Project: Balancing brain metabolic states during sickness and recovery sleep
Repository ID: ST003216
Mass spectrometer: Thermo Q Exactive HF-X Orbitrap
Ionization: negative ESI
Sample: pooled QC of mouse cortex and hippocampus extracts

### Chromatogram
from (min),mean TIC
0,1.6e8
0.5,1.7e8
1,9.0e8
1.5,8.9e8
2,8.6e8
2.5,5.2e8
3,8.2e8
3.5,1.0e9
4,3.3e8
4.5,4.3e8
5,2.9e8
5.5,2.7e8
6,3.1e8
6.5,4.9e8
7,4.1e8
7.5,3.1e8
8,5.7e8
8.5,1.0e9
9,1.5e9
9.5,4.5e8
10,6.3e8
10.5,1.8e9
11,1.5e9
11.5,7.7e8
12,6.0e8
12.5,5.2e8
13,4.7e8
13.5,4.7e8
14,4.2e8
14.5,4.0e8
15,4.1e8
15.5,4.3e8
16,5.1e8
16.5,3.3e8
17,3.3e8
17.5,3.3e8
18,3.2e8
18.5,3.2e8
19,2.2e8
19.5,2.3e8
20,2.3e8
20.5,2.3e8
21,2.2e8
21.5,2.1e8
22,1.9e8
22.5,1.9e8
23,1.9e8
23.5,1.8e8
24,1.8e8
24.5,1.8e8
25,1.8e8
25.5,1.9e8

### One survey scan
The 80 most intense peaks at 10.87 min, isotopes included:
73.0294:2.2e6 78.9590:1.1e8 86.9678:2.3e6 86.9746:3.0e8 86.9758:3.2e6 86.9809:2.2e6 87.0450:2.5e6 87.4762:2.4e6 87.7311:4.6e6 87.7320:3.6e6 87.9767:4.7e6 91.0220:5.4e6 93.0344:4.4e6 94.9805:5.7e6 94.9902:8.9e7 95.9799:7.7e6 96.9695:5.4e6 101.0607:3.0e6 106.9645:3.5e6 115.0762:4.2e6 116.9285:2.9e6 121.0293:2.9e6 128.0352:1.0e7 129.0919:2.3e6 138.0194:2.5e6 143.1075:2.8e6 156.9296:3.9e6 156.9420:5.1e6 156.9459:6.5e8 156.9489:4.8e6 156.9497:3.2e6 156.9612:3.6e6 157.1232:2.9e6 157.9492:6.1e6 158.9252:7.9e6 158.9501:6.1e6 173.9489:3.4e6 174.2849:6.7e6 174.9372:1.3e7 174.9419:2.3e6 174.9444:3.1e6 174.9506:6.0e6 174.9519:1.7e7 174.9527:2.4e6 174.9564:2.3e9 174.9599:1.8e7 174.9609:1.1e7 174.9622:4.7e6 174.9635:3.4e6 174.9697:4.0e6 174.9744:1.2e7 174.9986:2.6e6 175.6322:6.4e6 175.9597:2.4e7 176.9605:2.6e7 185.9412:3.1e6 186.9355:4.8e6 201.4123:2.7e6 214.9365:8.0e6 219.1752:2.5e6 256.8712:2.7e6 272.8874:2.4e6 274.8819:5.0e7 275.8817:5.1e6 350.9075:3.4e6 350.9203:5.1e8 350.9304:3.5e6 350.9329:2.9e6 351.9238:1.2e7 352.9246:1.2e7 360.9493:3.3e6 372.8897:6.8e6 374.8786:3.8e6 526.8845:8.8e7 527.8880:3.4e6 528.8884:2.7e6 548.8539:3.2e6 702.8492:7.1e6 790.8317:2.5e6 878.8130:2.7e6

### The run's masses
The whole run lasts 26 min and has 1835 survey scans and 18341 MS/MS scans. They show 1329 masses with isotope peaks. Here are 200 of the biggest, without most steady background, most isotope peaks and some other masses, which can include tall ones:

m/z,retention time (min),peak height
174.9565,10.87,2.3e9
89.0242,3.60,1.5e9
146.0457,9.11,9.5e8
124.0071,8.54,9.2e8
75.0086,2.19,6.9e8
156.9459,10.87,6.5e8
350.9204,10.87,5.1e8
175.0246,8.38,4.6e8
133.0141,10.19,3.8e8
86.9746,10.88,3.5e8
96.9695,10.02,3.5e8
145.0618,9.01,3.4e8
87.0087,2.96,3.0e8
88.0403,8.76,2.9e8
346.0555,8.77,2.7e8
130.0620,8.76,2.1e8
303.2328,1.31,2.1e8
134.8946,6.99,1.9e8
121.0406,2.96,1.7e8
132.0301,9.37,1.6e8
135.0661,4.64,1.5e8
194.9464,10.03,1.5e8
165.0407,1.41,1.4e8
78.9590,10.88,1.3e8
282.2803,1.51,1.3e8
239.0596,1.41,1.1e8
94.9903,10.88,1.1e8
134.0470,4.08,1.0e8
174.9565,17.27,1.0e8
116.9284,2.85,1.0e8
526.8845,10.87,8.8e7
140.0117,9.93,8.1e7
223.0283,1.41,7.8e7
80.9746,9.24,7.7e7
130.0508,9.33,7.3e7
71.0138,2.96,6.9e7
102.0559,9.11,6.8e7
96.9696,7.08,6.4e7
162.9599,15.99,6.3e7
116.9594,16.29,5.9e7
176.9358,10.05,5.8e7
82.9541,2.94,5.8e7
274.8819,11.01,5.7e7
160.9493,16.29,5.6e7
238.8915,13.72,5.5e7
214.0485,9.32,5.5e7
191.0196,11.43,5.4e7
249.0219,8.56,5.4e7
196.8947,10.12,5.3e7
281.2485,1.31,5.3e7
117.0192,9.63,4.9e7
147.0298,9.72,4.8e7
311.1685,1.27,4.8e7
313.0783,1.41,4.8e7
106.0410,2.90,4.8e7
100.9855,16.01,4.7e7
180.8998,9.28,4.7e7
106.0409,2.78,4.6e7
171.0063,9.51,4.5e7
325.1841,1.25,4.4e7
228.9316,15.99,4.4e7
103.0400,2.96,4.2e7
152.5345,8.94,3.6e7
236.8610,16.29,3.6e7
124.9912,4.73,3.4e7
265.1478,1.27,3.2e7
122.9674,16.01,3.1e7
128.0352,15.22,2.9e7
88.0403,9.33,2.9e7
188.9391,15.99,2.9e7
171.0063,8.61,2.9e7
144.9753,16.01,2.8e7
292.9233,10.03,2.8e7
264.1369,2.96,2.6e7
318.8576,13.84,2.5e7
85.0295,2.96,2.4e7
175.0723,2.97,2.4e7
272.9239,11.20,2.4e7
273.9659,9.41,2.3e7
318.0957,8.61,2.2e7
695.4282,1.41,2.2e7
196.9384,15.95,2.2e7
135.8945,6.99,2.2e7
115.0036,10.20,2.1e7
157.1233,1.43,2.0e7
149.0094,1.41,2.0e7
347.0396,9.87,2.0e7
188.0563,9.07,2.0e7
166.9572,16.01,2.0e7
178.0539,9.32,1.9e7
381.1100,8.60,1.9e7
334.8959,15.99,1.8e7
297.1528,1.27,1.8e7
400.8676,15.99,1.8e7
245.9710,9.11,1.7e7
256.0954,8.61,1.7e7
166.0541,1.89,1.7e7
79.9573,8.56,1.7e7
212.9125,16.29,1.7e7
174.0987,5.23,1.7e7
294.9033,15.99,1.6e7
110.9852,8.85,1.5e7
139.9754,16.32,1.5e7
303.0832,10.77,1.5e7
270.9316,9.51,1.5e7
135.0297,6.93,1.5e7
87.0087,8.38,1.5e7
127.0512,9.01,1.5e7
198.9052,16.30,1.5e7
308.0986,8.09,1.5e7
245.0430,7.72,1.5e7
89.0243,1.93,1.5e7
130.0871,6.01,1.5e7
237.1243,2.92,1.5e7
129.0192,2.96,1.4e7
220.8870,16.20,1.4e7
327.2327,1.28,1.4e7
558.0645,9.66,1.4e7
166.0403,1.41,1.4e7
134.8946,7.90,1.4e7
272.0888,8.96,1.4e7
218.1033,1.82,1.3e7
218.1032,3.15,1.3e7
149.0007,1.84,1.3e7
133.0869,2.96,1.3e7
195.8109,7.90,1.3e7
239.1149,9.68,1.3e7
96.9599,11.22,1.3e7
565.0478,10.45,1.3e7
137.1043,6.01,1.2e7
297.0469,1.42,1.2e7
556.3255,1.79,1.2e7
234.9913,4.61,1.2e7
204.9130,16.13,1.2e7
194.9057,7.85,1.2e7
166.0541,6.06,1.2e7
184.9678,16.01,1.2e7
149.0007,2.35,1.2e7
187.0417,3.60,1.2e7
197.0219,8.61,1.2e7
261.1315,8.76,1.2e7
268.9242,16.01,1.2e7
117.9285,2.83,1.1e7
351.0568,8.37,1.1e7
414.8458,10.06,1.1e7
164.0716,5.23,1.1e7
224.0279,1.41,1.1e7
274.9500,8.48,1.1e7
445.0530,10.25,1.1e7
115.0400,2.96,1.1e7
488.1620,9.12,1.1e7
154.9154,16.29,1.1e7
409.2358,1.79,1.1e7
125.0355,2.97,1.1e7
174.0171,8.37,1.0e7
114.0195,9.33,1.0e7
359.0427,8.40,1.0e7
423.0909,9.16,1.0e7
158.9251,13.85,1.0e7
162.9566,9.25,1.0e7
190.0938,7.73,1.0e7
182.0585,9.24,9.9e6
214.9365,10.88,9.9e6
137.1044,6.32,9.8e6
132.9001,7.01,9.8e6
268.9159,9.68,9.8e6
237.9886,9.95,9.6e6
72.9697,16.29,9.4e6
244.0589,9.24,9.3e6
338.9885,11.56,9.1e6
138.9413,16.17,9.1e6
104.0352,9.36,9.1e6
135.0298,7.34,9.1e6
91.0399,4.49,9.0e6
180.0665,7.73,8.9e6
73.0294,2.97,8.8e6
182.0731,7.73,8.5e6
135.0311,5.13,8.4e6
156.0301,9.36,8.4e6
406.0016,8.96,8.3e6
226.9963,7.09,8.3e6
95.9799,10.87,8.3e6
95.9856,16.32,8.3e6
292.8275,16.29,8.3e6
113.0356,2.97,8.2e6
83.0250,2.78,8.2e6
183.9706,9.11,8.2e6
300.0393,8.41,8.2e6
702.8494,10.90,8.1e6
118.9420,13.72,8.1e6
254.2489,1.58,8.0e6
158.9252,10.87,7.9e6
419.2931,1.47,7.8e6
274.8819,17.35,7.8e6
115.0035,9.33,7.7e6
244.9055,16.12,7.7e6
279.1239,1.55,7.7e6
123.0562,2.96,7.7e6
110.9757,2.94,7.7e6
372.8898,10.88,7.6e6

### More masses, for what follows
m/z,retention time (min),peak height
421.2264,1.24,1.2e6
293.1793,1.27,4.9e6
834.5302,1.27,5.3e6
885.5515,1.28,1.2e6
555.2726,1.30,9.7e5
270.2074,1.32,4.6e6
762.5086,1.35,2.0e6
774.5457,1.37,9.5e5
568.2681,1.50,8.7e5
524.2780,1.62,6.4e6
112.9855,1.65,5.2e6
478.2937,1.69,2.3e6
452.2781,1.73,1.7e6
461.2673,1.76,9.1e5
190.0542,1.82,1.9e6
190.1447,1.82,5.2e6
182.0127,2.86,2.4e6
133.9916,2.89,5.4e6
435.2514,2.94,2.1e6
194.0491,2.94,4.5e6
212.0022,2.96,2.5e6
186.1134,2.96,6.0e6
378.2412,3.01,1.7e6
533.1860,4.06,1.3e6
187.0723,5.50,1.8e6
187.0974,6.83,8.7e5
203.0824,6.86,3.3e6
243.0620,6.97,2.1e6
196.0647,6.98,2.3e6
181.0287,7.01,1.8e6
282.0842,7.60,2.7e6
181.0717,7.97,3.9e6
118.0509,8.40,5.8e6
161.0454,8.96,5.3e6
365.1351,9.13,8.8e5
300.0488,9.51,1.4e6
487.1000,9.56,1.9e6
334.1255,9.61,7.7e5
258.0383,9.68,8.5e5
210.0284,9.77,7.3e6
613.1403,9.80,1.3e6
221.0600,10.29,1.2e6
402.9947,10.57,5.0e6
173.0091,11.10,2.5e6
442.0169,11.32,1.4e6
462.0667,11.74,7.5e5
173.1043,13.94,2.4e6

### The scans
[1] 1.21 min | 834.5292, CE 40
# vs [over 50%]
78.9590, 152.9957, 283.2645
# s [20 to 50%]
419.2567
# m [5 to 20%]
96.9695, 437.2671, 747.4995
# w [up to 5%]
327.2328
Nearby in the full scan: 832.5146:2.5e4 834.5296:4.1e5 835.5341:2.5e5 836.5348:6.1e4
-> Level 3: PS 18:0_22:6 | C46H78NO10P | [M-H]-.
Fragment ions:
  437.2671 C21H42O7P-
  419.2567 C21H40O6P-
  327.2328 C22H31O2-
  283.2645 C18H35O2-
  152.9957 C3H6O5P-
  96.9695 H2O4P-
  78.9590 O3P-

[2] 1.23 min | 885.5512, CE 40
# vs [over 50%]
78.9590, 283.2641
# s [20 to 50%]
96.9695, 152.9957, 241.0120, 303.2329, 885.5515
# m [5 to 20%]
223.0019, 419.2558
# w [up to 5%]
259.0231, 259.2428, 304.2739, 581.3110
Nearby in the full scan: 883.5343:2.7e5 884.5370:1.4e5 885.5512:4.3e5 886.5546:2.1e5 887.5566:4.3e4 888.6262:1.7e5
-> [M-H]- of PI 18:0_20:4, C47H83O13P (rule-based lipid annotation). Chain lengths come from the fragments; sn-positions and double-bond positions are open.
Fragment ions:
  885.5515 precursor
  419.2558 C21H40O6P-
  303.2329 C20H31O2-
  283.2641 C18H35O2-
  259.0231 C6H12O9P-
  241.0120 C6H10O8P-
  223.0019 C6H8O7P-
  152.9957 C3H6O5P-
  96.9695 H2O4P-
  78.9590 O3P-

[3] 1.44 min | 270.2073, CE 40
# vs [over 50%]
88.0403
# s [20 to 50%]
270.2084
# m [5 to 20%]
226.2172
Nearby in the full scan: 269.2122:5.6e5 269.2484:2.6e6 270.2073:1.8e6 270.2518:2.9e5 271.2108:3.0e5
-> Likely N-Dodecanoyl-N-methylglycine, CCCCCCCCCCCC(=O)N(C)CC(=O)O or a close isomer (C15H29NO3, [M-H]-). Class: Carboxylic acids and derivatives.
Fragment ions:
  270.2084 precursor
  226.2172 C14H28NO- loss of CO2
  88.0403 C3H6NO2- loss of C12H22O

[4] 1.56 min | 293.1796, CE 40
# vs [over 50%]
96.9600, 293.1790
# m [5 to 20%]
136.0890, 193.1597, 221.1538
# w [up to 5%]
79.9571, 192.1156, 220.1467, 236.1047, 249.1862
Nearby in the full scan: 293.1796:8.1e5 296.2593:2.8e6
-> [M-H]- of C14H30O4S; a weak lead is Myristyl sulfate, CCCCCCCCCCCCCCOS(=O)(=O)O or something close to it. Class: Organic sulfuric acids and derivatives.
Fragment ions:
  293.1790 precursor
  221.1538 C14H21O2-
  193.1597 C13H21O-
  96.9600 HO4S- loss of C14H28

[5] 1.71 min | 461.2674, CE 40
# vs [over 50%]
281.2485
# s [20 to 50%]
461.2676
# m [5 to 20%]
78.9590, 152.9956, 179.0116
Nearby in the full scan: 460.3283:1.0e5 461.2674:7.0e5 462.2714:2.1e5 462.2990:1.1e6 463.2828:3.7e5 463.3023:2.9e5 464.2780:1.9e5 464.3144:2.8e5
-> Tentatively the lipid LPA 20:2 (C23H43O7P, [M-H]-).
Fragment ions:
  461.2676 precursor
  281.2485 C18H33O2- loss of C5H9O5P
  179.0116 C5H8O5P-
  152.9956 C3H6O5P-
  78.9590 O3P-

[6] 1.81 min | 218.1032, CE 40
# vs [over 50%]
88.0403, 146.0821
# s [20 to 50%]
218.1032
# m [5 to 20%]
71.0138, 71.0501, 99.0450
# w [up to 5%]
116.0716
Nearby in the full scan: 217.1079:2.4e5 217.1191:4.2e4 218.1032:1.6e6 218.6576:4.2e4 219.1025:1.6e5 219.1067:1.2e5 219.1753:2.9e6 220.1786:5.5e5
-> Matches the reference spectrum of pantothenic acid. Formula C9H17NO5, ion [M-H]-, structure CC(C)(CO)C(O)C(=O)NCCC(=O)O. (Organic oxygen compounds / Organooxygen compounds).
Fragment ions:
  218.1032 precursor
  146.0821 C6H12NO3- (*NC(=O)C(O)C(C)(C)CO)
  116.0716 C5H10NO2- loss of C4H6O3
  99.0450 C5H7O2- loss of C4H9NO3
  88.0403 C3H6NO2- loss of C6H10O3
  71.0501 C4H7O- (*C(C)(C)CO)
  71.0138 C3H3O2- loss of C6H13NO3

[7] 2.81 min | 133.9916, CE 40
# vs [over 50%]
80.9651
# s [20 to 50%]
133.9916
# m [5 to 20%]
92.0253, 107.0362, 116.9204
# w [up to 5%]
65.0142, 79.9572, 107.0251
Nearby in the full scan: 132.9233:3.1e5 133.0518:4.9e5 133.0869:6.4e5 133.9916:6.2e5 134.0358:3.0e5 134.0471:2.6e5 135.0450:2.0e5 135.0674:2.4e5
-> Tentatively 2-cyanoethanesulfonic acid, N#CCCS(=O)(=O)O (C3H5NO3S, [M-H]-). The call may need more than this one scan. The spectrum may be mixed.
Fragment ions:
  133.9916 precursor
  80.9651 HO3S- loss of C3H3N
Chance of each structure for C3H5NO3S [M-H]-:
  2-cyanoethanesulfonic acid, N#CCCS(=O)(=O)O 0.53
  something else 0.47

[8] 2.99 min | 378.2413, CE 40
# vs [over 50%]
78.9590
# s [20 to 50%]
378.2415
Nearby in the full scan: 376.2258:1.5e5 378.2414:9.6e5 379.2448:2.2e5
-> Likely the lipid SPBP 18:1;O2 (C18H38NO5P, [M-H]-).
Fragment ions:
  378.2415 precursor
  78.9590 O3P-

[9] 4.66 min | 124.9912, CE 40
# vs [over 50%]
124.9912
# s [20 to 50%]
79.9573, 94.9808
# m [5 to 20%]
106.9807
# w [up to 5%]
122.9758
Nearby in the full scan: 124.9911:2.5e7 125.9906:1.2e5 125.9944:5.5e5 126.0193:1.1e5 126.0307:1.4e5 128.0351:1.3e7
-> Likely Isethionic acid, O=S(=O)(O)CCO (C2H6O4S, [M-H]-).
Fragment ions:
  124.9912 precursor
  106.9807 C2H3O3S- loss of H2O
  94.9808 CH3O3S- loss of CH2O
Chance of each structure for C2H6O4S [M-H]-:
  Isethionic acid, O=S(=O)(O)CCO 0.88
  something else 0.12

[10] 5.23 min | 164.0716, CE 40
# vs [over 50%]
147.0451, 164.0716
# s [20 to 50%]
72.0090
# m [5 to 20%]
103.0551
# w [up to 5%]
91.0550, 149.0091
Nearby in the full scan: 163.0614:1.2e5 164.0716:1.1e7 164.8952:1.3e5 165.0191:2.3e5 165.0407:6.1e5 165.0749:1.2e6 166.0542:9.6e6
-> Best structure, with high confidence: Phenylalanine, NC(Cc1ccccc1)C(=O)O (C9H11NO2, [M-H]-). Class: Carboxylic acids and derivatives.
Fragment ions:
  164.0716 precursor
  147.0451 C9H7O2- loss of NH3
  103.0551 C8H7- loss of CH3NO2
  91.0550 C7H7- (*Cc1ccccc1)
  72.0090 C2H2NO2- loss of C7H8
Chance of each structure for C9H11NO2 [M-H]-:
  Phenylalanine, NC(Cc1ccccc1)C(=O)O 0.97
  something else 0.03

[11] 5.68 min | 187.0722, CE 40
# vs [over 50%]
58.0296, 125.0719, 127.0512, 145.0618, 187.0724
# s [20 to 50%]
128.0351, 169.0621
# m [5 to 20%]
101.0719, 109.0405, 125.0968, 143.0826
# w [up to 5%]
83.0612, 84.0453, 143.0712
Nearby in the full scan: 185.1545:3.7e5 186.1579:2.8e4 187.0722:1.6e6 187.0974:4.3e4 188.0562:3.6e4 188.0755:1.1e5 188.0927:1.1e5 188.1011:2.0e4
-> C7H12N2O4, seen as [M-H]-. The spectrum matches Aceglutamide, N(C(C)=O)C(CCC(N)=O)C(=O)O (MSI level 2). A positional isomer or stereoisomer could give the same spectrum.
Fragment ions:
  187.0724 precursor
  169.0621 C7H9N2O3- loss of H2O
  145.0618 C5H9N2O3- loss of C2H2O
  143.0826 C6H11N2O2- loss of CO2
  128.0351 C5H6NO3- loss of C2H5NO
  127.0512 C5H7N2O2- loss of C2H4O2
  125.0719 C6H9N2O- loss of CH2O3
  109.0405 C5H5N2O- loss of C2H6O3
  101.0719 C4H9N2O- loss of C3H2O3
  84.0453 C4H6NO- loss of C3H5NO3
  83.0612 C4H7N2- loss of C3H4O4
  58.0296 C2H4NO- loss of C5H7NO3

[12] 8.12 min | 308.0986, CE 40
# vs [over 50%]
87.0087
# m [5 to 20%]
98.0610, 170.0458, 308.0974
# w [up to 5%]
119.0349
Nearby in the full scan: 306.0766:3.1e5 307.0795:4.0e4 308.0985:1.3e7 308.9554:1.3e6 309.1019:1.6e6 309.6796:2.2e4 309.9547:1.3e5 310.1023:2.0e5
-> C11H19NO9, seen as [M-H]-. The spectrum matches N-acetylneuraminate, CC(=O)NC1C(O)CC(O)(C(=O)O)OC1C(O)C(O)CO (MSI level 2). Could also be Aceneuramic acid (CC(=O)NC(C(O)CC(=O)C(=O)O)C(O)C(O)C(O)CO).
Fragment ions:
  308.0974 precursor
  170.0458 C7H8NO4- loss of C4H10O5
  119.0349 C4H7O4- loss of C7H11NO5
  98.0610 C5H8NO-
  87.0087 C3H3O3-

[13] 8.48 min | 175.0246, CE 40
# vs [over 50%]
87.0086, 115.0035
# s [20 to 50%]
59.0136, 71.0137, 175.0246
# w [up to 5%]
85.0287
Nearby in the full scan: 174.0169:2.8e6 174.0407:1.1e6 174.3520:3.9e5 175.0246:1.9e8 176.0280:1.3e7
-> C6H8O6, seen as [M-H]-. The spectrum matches Ascorbic acid, O=C1OC(C(O)CO)C(O)=C1O (MSI level 2). Could also be OCC(O)c1oc(O)c(O)c1O. Compound class: Dihydrofurans.
Fragment ions:
  175.0246 precursor
  115.0035 C4H3O4- loss of C2H4O2
  87.0086 C3H3O3- loss of C3H4O3
  85.0287 C4H5O2- loss of C2H2O4
  71.0137 C3H3O2- loss of C3H4O4
  59.0136 C2H3O2- loss of C4H4O4

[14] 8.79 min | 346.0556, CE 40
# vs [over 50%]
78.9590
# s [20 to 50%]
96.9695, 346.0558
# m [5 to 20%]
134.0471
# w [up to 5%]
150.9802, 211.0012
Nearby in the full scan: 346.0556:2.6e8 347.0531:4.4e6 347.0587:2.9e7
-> Level 2: adenosine 5'-monophosphate | C10H14N5O7P | [M-H]- | Nc1ncnc2c1ncn2C1OC(COP(=O)(O)O)C(O)C1O The spectrum does not separate it from 3'-AMP (Nc1ncnc2c1ncn2C1OC(CO)C(OP(=O)(O)O)C1O). Compound class: Nucleosides, nucleotides, and analogues > Purine nucleotides.
Fragment ions:
  346.0558 precursor
  211.0012 C5H8O7P- loss of C5H5N5
  150.9802 C3H4O5P- loss of C7H9N5O2
  134.0471 C5H4N5-
  96.9695 H2O4P-
  78.9590 O3P-

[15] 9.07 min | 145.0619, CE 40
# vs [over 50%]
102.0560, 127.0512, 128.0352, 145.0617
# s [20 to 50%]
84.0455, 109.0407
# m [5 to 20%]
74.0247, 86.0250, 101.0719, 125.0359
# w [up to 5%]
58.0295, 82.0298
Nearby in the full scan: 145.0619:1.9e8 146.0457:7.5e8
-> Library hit: Glutamine; C5H10N2O3; [M-H]-; N=C(O)CCC(N)C(=O)O. Regioisomers cannot be ruled out by MS2. Class: Organic acids and derivatives > Carboxylic acids and derivatives.
Fragment ions:
  145.0617 precursor
  128.0352 C5H6NO3- loss of NH3
  127.0512 C5H7N2O2- loss of H2O
  109.0407 C5H5N2O- loss of 2 H2O
  102.0560 C4H8NO2- loss of HNCO
  101.0719 C4H9N2O- loss of CO2
  86.0250 C3H4NO2- loss of C2H5NO
  84.0455 C4H6NO- loss of CH3NO2
  82.0298 C4H4NO- loss of CH5NO2
  74.0247 C2H4NO2- glycinate
  58.0295 C2H4NO- loss of C3H5NO2

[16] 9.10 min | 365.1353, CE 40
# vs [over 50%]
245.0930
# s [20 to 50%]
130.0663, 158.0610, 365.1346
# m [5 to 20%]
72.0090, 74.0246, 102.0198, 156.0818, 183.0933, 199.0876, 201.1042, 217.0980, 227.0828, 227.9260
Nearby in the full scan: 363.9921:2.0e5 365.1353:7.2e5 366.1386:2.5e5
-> [M-H]- of C17H22N2O7; a weak lead is Tryptophan 2-C-mannoside, NC(Cc1c(C2OC(CO)C(O)C(O)C2O)[nH]c2ccccc12)C(=O)O or something close to it.
Fragment ions:
  365.1346 precursor
  245.0930 C13H13N2O3- loss of C4H8O4
  227.0828 C13H11N2O2- loss of C4H10O5
  217.0980 C12H13N2O2- loss of C5H8O5
  199.0876 C12H11N2O- loss of C5H10O6
  183.0933 C12H11N2- loss of C5H10O7
  158.0610 C10H8NO-
  156.0818 C11H10N-
  130.0663 C9H8N-
  102.0198 C3H4NO3-
  74.0246 C2H4NO2-
  72.0090 C2H2NO2-
Chance of each structure for C17H22N2O7 [M-H]-:
  Tryptophan 2-C-mannoside, NC(Cc1c(C2OC(CO)C(O)C(O)C2O)[nH]c2ccccc12)C(=O)O 0.37
  O=C(O)C1Cc2c([nH]c3ccccc23)C(C(O)C(O)C(O)C(O)CO)N1 0.13
  something else 0.50

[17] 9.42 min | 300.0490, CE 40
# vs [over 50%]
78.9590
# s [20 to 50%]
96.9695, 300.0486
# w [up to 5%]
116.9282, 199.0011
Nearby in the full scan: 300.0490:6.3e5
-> Tentatively N-Acetyl-D-Glucosamine 6-Phosphate, CC(=O)NC1C(O)OC(COP(=O)(O)O)C(O)C1O (C8H16NO9P, [M-H]-).
Fragment ions:
  300.0486 precursor
  96.9695 H2O4P-
  78.9590 O3P-
Chance of each structure for C8H16NO9P [M-H]-:
  N-Acetyl-D-Glucosamine 6-Phosphate, CC(=O)NC1C(O)OC(COP(=O)(O)O)C(O)C1O 0.61
  CC(=O)NC(C=O)C(O)C(O)C(O)COP(=O)(O)O 0.07
  something else 0.32

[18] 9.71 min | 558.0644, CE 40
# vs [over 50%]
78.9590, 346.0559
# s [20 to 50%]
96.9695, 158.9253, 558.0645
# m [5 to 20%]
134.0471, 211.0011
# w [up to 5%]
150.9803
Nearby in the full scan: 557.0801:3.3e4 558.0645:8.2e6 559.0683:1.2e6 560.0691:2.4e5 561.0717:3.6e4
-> Level 2: Adenosine 5'-diphosphoribose | C15H23N5O14P2 | [M-H]- | Nc1ncnc2c1ncn2C1OC(COP(=O)(O)OP(=O)(O)OCC2OC(O)C(O)C2O)C(O)C1O The spectrum does not separate it from Nc1ncnc2c1ncn2C1OC(COP(=O)(O)OP(=O)(O)OCC(O)C(O)C(O)C=O)C(O)C1O. Compound class: Nucleosides, nucleotides, and analogues / Purine nucleotides.
Fragment ions:
  558.0645 precursor
  346.0559 C10H13N5O7P-
  211.0011 C5H8O7P-
  150.9803 C3H4O5P-
  134.0471 C5H4N5-
  96.9695 H2O4P-
  78.9590 O3P-

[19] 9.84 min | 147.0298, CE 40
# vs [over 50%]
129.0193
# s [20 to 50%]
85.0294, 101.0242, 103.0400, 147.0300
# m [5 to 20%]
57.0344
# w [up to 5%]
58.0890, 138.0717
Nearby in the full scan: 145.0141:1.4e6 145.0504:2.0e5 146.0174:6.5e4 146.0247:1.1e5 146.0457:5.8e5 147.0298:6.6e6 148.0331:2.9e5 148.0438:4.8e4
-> C5H8O5, seen as [M-H]-. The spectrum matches 2-Hydroxyglutaric acid, O=C(O)CCC(O)C(=O)O (MSI level 2). Alternative with the same formula: 3-Hydroxyglutaric acid (O=C(O)CC(O)CC(=O)O).
Fragment ions:
  147.0300 precursor
  129.0193 C5H5O4- loss of H2O
  103.0400 C4H7O3- loss of CO2
  101.0242 C4H5O3- loss of CH2O2
  85.0294 C4H5O2- loss of CH2O3
  57.0344 C3H5O- loss of C2H2O4

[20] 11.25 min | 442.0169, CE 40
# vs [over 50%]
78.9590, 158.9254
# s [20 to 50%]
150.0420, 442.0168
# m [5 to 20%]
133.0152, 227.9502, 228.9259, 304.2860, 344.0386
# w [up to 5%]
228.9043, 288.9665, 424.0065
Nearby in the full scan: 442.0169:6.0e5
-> Guanosine diphosphate, C10H15N5O11P2, [M-H]-, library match (level 2). SMILES Nc1nc(=O)c2ncn(C3OC(COP(=O)(O)OP(=O)(O)O)C(O)C3O)c2[nH]1.
Fragment ions:
  442.0168 precursor
  424.0065 C10H12N5O10P2- loss of H2O
  150.0420 C5H4N5O- (*n1cnc2c(=O)nc(N)[nH]c21)
  78.9590 O3P- metaphosphate

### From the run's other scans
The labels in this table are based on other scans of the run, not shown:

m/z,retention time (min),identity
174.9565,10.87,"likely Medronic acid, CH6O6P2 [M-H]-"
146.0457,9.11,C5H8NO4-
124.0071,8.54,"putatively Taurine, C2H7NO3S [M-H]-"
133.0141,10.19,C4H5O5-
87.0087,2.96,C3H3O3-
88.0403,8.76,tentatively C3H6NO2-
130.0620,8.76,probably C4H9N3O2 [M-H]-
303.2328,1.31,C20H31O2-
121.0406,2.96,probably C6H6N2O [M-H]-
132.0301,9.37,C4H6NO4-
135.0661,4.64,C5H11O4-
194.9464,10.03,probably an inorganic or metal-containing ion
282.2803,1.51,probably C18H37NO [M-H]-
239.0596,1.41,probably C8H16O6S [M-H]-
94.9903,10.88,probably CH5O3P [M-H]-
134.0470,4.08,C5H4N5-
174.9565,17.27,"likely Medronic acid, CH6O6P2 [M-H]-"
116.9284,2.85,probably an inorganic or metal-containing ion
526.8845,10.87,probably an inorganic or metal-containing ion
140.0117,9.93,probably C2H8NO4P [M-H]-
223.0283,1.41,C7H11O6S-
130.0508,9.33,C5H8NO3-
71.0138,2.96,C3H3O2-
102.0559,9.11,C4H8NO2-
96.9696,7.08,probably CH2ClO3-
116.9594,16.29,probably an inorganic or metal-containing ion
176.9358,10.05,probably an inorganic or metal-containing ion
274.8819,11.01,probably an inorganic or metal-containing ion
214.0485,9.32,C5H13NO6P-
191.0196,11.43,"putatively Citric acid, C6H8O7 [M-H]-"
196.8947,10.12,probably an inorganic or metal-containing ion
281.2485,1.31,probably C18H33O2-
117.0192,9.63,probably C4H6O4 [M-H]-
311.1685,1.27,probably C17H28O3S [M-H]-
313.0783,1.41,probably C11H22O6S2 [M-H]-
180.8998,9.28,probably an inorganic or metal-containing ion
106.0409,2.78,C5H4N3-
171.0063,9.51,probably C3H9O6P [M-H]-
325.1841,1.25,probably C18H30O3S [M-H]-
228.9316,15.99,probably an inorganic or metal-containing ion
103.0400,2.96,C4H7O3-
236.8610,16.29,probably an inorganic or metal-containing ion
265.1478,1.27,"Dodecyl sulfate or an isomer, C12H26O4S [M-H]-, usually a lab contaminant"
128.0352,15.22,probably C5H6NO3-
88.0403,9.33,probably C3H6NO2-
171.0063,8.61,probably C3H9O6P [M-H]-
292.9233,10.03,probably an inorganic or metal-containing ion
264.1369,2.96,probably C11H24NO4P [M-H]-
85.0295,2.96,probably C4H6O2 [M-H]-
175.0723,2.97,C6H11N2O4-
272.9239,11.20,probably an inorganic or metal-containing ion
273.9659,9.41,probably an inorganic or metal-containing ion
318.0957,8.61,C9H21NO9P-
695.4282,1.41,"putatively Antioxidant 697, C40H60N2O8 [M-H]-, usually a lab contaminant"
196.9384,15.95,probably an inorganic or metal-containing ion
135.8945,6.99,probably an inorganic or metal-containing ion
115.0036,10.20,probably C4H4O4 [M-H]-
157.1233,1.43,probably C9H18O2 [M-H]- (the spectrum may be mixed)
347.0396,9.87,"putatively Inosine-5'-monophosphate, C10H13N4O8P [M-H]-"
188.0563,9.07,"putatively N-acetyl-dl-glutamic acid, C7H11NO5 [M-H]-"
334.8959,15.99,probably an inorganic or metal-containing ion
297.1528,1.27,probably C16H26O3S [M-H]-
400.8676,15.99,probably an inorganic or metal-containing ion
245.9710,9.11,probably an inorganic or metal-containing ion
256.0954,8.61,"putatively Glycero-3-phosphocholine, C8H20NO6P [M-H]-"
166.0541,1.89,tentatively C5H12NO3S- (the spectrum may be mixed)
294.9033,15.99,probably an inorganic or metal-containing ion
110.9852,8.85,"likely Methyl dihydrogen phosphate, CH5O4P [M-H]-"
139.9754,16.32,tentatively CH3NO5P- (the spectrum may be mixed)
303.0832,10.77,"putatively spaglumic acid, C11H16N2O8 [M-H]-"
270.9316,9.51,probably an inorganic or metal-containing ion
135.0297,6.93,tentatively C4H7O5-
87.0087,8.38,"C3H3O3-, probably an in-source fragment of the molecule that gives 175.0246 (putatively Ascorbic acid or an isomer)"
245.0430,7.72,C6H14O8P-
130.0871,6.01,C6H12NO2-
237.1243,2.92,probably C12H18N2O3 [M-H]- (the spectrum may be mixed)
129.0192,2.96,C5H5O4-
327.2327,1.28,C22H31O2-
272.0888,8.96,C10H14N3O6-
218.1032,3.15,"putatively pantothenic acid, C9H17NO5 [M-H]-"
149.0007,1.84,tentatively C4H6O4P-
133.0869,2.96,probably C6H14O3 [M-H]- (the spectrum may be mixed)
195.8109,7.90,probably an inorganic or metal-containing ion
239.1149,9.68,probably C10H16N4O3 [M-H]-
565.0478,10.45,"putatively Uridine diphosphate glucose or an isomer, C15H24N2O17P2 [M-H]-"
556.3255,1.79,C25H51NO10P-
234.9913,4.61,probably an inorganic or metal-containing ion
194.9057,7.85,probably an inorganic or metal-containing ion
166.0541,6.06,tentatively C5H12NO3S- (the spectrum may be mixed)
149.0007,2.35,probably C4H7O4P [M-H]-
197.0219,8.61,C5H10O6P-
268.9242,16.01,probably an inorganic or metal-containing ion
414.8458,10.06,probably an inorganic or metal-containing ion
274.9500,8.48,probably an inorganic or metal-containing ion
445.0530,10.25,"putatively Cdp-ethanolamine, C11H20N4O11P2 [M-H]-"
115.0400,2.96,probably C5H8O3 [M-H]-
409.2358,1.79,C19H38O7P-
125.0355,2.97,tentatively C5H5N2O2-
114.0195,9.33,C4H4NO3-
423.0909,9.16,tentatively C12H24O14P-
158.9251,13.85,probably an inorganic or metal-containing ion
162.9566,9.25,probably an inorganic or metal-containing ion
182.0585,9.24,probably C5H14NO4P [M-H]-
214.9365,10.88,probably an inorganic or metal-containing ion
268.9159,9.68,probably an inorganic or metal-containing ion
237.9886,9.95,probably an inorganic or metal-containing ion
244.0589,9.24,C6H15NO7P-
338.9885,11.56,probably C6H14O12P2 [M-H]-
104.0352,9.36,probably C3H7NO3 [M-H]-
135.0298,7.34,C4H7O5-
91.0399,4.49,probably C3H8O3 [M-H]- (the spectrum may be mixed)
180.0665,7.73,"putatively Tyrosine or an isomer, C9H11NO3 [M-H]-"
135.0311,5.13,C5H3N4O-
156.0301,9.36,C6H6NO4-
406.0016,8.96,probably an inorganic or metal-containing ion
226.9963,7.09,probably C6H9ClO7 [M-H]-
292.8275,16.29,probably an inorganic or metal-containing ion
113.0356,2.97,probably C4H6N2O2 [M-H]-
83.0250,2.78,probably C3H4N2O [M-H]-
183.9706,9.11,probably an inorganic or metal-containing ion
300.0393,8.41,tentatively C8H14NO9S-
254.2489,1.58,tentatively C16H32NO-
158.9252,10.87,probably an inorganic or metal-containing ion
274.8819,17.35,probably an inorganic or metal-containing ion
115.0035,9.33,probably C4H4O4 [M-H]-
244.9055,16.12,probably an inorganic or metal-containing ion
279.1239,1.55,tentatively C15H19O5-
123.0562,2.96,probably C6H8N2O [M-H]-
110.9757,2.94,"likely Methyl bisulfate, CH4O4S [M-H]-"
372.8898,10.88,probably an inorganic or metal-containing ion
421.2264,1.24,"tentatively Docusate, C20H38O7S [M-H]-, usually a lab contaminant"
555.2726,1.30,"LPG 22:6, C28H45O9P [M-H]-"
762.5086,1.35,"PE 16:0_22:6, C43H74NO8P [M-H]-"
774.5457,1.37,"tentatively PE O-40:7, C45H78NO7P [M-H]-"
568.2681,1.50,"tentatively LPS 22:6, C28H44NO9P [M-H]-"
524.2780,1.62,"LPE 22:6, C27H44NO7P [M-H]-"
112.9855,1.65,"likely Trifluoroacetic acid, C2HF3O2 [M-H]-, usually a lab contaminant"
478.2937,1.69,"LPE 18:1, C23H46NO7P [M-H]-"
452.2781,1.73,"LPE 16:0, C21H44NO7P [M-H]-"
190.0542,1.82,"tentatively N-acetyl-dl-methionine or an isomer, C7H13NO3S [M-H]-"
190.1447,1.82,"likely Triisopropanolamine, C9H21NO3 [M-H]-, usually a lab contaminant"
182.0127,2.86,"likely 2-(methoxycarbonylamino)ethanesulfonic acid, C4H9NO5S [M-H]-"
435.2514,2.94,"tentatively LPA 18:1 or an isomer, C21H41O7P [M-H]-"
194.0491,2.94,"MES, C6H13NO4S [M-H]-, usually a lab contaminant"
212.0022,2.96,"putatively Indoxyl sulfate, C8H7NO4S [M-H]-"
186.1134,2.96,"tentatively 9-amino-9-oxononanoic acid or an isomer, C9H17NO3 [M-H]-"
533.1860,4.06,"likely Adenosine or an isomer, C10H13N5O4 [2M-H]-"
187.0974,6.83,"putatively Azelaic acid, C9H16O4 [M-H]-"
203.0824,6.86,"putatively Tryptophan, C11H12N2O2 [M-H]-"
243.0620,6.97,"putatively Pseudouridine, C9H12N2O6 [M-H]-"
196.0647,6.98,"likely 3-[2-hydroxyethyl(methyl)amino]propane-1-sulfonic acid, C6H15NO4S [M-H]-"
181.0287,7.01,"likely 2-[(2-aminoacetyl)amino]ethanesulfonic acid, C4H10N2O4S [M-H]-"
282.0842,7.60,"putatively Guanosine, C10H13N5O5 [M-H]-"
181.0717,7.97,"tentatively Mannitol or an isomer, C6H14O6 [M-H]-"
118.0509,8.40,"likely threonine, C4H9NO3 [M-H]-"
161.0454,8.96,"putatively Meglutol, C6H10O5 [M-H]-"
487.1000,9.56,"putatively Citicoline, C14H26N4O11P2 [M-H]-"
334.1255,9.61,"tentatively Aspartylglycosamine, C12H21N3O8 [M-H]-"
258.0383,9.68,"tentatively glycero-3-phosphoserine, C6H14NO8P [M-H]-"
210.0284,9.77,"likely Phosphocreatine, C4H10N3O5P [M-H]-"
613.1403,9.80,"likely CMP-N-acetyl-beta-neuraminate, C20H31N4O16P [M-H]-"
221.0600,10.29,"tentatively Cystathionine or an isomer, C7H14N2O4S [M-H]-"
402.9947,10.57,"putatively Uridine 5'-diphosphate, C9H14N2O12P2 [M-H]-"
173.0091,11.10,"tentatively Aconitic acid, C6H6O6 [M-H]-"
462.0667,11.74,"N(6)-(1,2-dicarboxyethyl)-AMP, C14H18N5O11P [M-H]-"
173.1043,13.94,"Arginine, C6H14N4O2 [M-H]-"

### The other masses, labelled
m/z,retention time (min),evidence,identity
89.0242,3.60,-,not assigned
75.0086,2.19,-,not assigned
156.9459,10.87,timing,probably [M-H-H2O]- of the molecule that gives 174.9565 (likely Medronic acid)
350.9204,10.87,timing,probably [2M-H]- of the molecule that gives 174.9565 (likely Medronic acid)
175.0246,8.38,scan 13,"putatively Ascorbic acid or an isomer, C6H8O6 [M-H]-"
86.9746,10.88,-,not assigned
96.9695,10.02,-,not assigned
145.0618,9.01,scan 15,"putatively Glutamine, C5H10N2O3 [M-H]-"
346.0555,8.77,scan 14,"putatively adenosine 5'-monophosphate or an isomer, C10H14N5O7P [M-H]-"
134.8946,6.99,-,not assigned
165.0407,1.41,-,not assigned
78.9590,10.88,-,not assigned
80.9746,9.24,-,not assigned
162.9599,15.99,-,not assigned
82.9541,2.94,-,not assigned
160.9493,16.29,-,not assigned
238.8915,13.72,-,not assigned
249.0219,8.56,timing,probably [2M-H]- of the molecule that gives 124.0071 (putatively Taurine)
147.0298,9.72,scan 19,"putatively 2-Hydroxyglutaric acid or an isomer, C5H8O5 [M-H]-"
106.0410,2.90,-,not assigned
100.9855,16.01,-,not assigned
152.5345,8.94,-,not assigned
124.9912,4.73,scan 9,"likely Isethionic acid, C2H6O4S [M-H]-"
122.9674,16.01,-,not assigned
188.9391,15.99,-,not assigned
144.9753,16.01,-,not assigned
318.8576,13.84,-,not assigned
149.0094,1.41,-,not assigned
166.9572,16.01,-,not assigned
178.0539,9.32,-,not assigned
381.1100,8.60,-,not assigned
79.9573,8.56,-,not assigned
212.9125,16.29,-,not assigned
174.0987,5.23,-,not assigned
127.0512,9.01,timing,probably [M-H-H2O]- of the molecule that gives 145.0618 (putatively Glutamine)
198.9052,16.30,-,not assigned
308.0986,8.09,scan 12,"putatively N-acetylneuraminate or an isomer, C11H19NO9 [M-H]-"
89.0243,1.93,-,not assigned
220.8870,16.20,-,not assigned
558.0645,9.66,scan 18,"putatively Adenosine 5'-diphosphoribose or an isomer, C15H23N5O14P2 [M-H]-"
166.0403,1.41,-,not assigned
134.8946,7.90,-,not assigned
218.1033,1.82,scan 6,"putatively pantothenic acid, C9H17NO5 [M-H]-"
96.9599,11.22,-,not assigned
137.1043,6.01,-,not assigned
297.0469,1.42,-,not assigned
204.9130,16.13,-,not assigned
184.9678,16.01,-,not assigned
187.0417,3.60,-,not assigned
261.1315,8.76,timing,probably [2M-H]- of the molecule that gives 130.0620 (C4H9N3O2)
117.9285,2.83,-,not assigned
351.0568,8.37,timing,probably [2M-H]- of the molecule that gives 175.0246 (putatively Ascorbic acid or an isomer)
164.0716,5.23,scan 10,"Phenylalanine, C9H11NO2 [M-H]-"
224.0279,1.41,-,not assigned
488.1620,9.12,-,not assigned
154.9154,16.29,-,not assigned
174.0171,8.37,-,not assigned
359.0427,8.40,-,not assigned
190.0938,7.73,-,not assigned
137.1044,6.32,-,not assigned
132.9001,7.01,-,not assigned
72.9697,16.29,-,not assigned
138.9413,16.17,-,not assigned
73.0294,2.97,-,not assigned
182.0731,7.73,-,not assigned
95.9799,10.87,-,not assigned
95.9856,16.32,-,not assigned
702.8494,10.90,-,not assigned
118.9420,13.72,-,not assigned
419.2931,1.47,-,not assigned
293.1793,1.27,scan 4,"tentatively Myristyl sulfate or an isomer, C14H30O4S [M-H]-, usually a lab contaminant"
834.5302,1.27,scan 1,"PS 18:0_22:6, C46H78NO10P [M-H]-"
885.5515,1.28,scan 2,"PI 18:0_20:4, C47H83O13P [M-H]-"
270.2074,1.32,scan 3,"likely N-Dodecanoyl-N-methylglycine or an isomer, C15H29NO3 [M-H]-, usually a lab contaminant"
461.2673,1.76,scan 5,"tentatively LPA 20:2, C23H43O7P [M-H]-"
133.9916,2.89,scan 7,"tentatively 2-cyanoethanesulfonic acid, C3H5NO3S [M-H]- (the spectrum may be mixed)"
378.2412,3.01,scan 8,"likely SPBP 18:1;O2, C18H38NO5P [M-H]-"
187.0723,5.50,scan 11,"putatively Aceglutamide, C7H12N2O4 [M-H]-"
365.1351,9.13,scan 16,"tentatively Tryptophan 2-C-mannoside or an isomer, C17H22N2O7 [M-H]-"
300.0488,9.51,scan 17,"tentatively N-Acetyl-D-Glucosamine 6-Phosphate, C8H16NO9P [M-H]-"
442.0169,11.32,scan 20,"putatively Guanosine diphosphate, C10H15N5O11P2 [M-H]-"

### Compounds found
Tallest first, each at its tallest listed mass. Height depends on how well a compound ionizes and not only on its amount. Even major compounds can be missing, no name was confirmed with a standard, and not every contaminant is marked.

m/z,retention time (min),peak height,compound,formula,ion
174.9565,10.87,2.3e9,likely Medronic acid,CH6O6P2,[M-H]-
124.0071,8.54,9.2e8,putatively Taurine,C2H7NO3S,[M-H]-
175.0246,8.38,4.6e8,putatively Ascorbic acid or an isomer,C6H8O6,[M-H]-
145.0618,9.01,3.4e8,putatively Glutamine,C5H10N2O3,[M-H]-
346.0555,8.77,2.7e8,putatively adenosine 5'-monophosphate or an isomer,C10H14N5O7P,[M-H]-
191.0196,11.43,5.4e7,putatively Citric acid,C6H8O7,[M-H]-
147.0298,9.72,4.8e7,putatively 2-Hydroxyglutaric acid or an isomer,C5H8O5,[M-H]-
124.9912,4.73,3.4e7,likely Isethionic acid,C2H6O4S,[M-H]-
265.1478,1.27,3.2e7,"Dodecyl sulfate or an isomer, usually a lab contaminant",C12H26O4S,[M-H]-
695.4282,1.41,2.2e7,"putatively Antioxidant 697, usually a lab contaminant",C40H60N2O8,[M-H]-
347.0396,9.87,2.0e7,putatively Inosine-5'-monophosphate,C10H13N4O8P,[M-H]-
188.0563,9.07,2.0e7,putatively N-acetyl-dl-glutamic acid,C7H11NO5,[M-H]-
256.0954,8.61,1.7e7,putatively Glycero-3-phosphocholine,C8H20NO6P,[M-H]-
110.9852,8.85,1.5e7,likely Methyl dihydrogen phosphate,CH5O4P,[M-H]-
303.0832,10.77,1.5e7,putatively spaglumic acid,C11H16N2O8,[M-H]-
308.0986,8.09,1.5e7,putatively N-acetylneuraminate or an isomer,C11H19NO9,[M-H]-
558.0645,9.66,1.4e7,putatively Adenosine 5'-diphosphoribose or an isomer,C15H23N5O14P2,[M-H]-
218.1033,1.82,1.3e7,putatively pantothenic acid,C9H17NO5,[M-H]-
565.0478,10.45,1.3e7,putatively Uridine diphosphate glucose or an isomer,C15H24N2O17P2,[M-H]-
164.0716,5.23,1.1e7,Phenylalanine,C9H11NO2,[M-H]-
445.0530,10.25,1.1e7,putatively Cdp-ethanolamine,C11H20N4O11P2,[M-H]-
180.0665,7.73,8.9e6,putatively Tyrosine or an isomer,C9H11NO3,[M-H]-
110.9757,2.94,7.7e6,likely Methyl bisulfate,CH4O4S,[M-H]-
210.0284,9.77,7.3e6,likely Phosphocreatine,C4H10N3O5P,[M-H]-
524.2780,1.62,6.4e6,LPE 22:6,C27H44NO7P,[M-H]-
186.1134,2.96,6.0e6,tentatively 9-amino-9-oxononanoic acid or an isomer,C9H17NO3,[M-H]-
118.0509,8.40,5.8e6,likely threonine,C4H9NO3,[M-H]-
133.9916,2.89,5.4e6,tentatively 2-cyanoethanesulfonic acid (the spectrum may be mixed),C3H5NO3S,[M-H]-
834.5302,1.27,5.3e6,PS 18:0_22:6,C46H78NO10P,[M-H]-
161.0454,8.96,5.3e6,putatively Meglutol,C6H10O5,[M-H]-
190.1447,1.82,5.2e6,"likely Triisopropanolamine, usually a lab contaminant",C9H21NO3,[M-H]-
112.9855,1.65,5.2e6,"likely Trifluoroacetic acid, usually a lab contaminant",C2HF3O2,[M-H]-
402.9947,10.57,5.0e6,putatively Uridine 5'-diphosphate,C9H14N2O12P2,[M-H]-
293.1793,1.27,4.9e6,"tentatively Myristyl sulfate or an isomer, usually a lab contaminant",C14H30O4S,[M-H]-
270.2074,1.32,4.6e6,"likely N-Dodecanoyl-N-methylglycine or an isomer, usually a lab contaminant",C15H29NO3,[M-H]-
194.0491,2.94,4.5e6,"MES, usually a lab contaminant",C6H13NO4S,[M-H]-
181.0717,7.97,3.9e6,tentatively Mannitol or an isomer,C6H14O6,[M-H]-
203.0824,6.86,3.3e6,putatively Tryptophan,C11H12N2O2,[M-H]-
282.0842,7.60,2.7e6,putatively Guanosine,C10H13N5O5,[M-H]-
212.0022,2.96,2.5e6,putatively Indoxyl sulfate,C8H7NO4S,[M-H]-
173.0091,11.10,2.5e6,tentatively Aconitic acid,C6H6O6,[M-H]-
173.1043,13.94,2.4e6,Arginine,C6H14N4O2,[M-H]-
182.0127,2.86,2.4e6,likely 2-(methoxycarbonylamino)ethanesulfonic acid,C4H9NO5S,[M-H]-
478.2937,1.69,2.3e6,LPE 18:1,C23H46NO7P,[M-H]-
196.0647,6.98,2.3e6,likely 3-[2-hydroxyethyl(methyl)amino]propane-1-sulfonic acid,C6H15NO4S,[M-H]-
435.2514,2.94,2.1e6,tentatively LPA 18:1 or an isomer,C21H41O7P,[M-H]-
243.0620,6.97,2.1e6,putatively Pseudouridine,C9H12N2O6,[M-H]-
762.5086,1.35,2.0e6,PE 16:0_22:6,C43H74NO8P,[M-H]-
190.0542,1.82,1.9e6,tentatively N-acetyl-dl-methionine or an isomer,C7H13NO3S,[M-H]-
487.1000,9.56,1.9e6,putatively Citicoline,C14H26N4O11P2,[M-H]-
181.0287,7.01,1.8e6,likely 2-[(2-aminoacetyl)amino]ethanesulfonic acid,C4H10N2O4S,[M-H]-
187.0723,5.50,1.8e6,putatively Aceglutamide,C7H12N2O4,[M-H]-
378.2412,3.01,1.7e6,likely SPBP 18:1;O2,C18H38NO5P,[M-H]-
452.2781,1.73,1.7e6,LPE 16:0,C21H44NO7P,[M-H]-
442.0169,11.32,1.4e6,putatively Guanosine diphosphate,C10H15N5O11P2,[M-H]-
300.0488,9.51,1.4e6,tentatively N-Acetyl-D-Glucosamine 6-Phosphate,C8H16NO9P,[M-H]-
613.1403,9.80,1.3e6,likely CMP-N-acetyl-beta-neuraminate,C20H31N4O16P,[M-H]-
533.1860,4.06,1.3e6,likely Adenosine or an isomer,C10H13N5O4,[2M-H]-
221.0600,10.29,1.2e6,tentatively Cystathionine or an isomer,C7H14N2O4S,[M-H]-
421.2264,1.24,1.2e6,"tentatively Docusate, usually a lab contaminant",C20H38O7S,[M-H]-
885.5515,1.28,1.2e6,PI 18:0_20:4,C47H83O13P,[M-H]-
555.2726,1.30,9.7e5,LPG 22:6,C28H45O9P,[M-H]-
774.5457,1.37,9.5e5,tentatively PE O-40:7,C45H78NO7P,[M-H]-
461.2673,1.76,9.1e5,tentatively LPA 20:2,C23H43O7P,[M-H]-
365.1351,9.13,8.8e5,tentatively Tryptophan 2-C-mannoside or an isomer,C17H22N2O7,[M-H]-
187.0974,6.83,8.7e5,putatively Azelaic acid,C9H16O4,[M-H]-
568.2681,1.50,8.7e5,tentatively LPS 22:6,C28H44NO9P,[M-H]-
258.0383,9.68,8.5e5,tentatively glycero-3-phosphoserine,C6H14NO8P,[M-H]-
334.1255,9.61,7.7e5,tentatively Aspartylglycosamine,C12H21N3O8,[M-H]-
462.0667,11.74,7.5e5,"N(6)-(1,2-dicarboxyethyl)-AMP",C14H18N5O11P,[M-H]-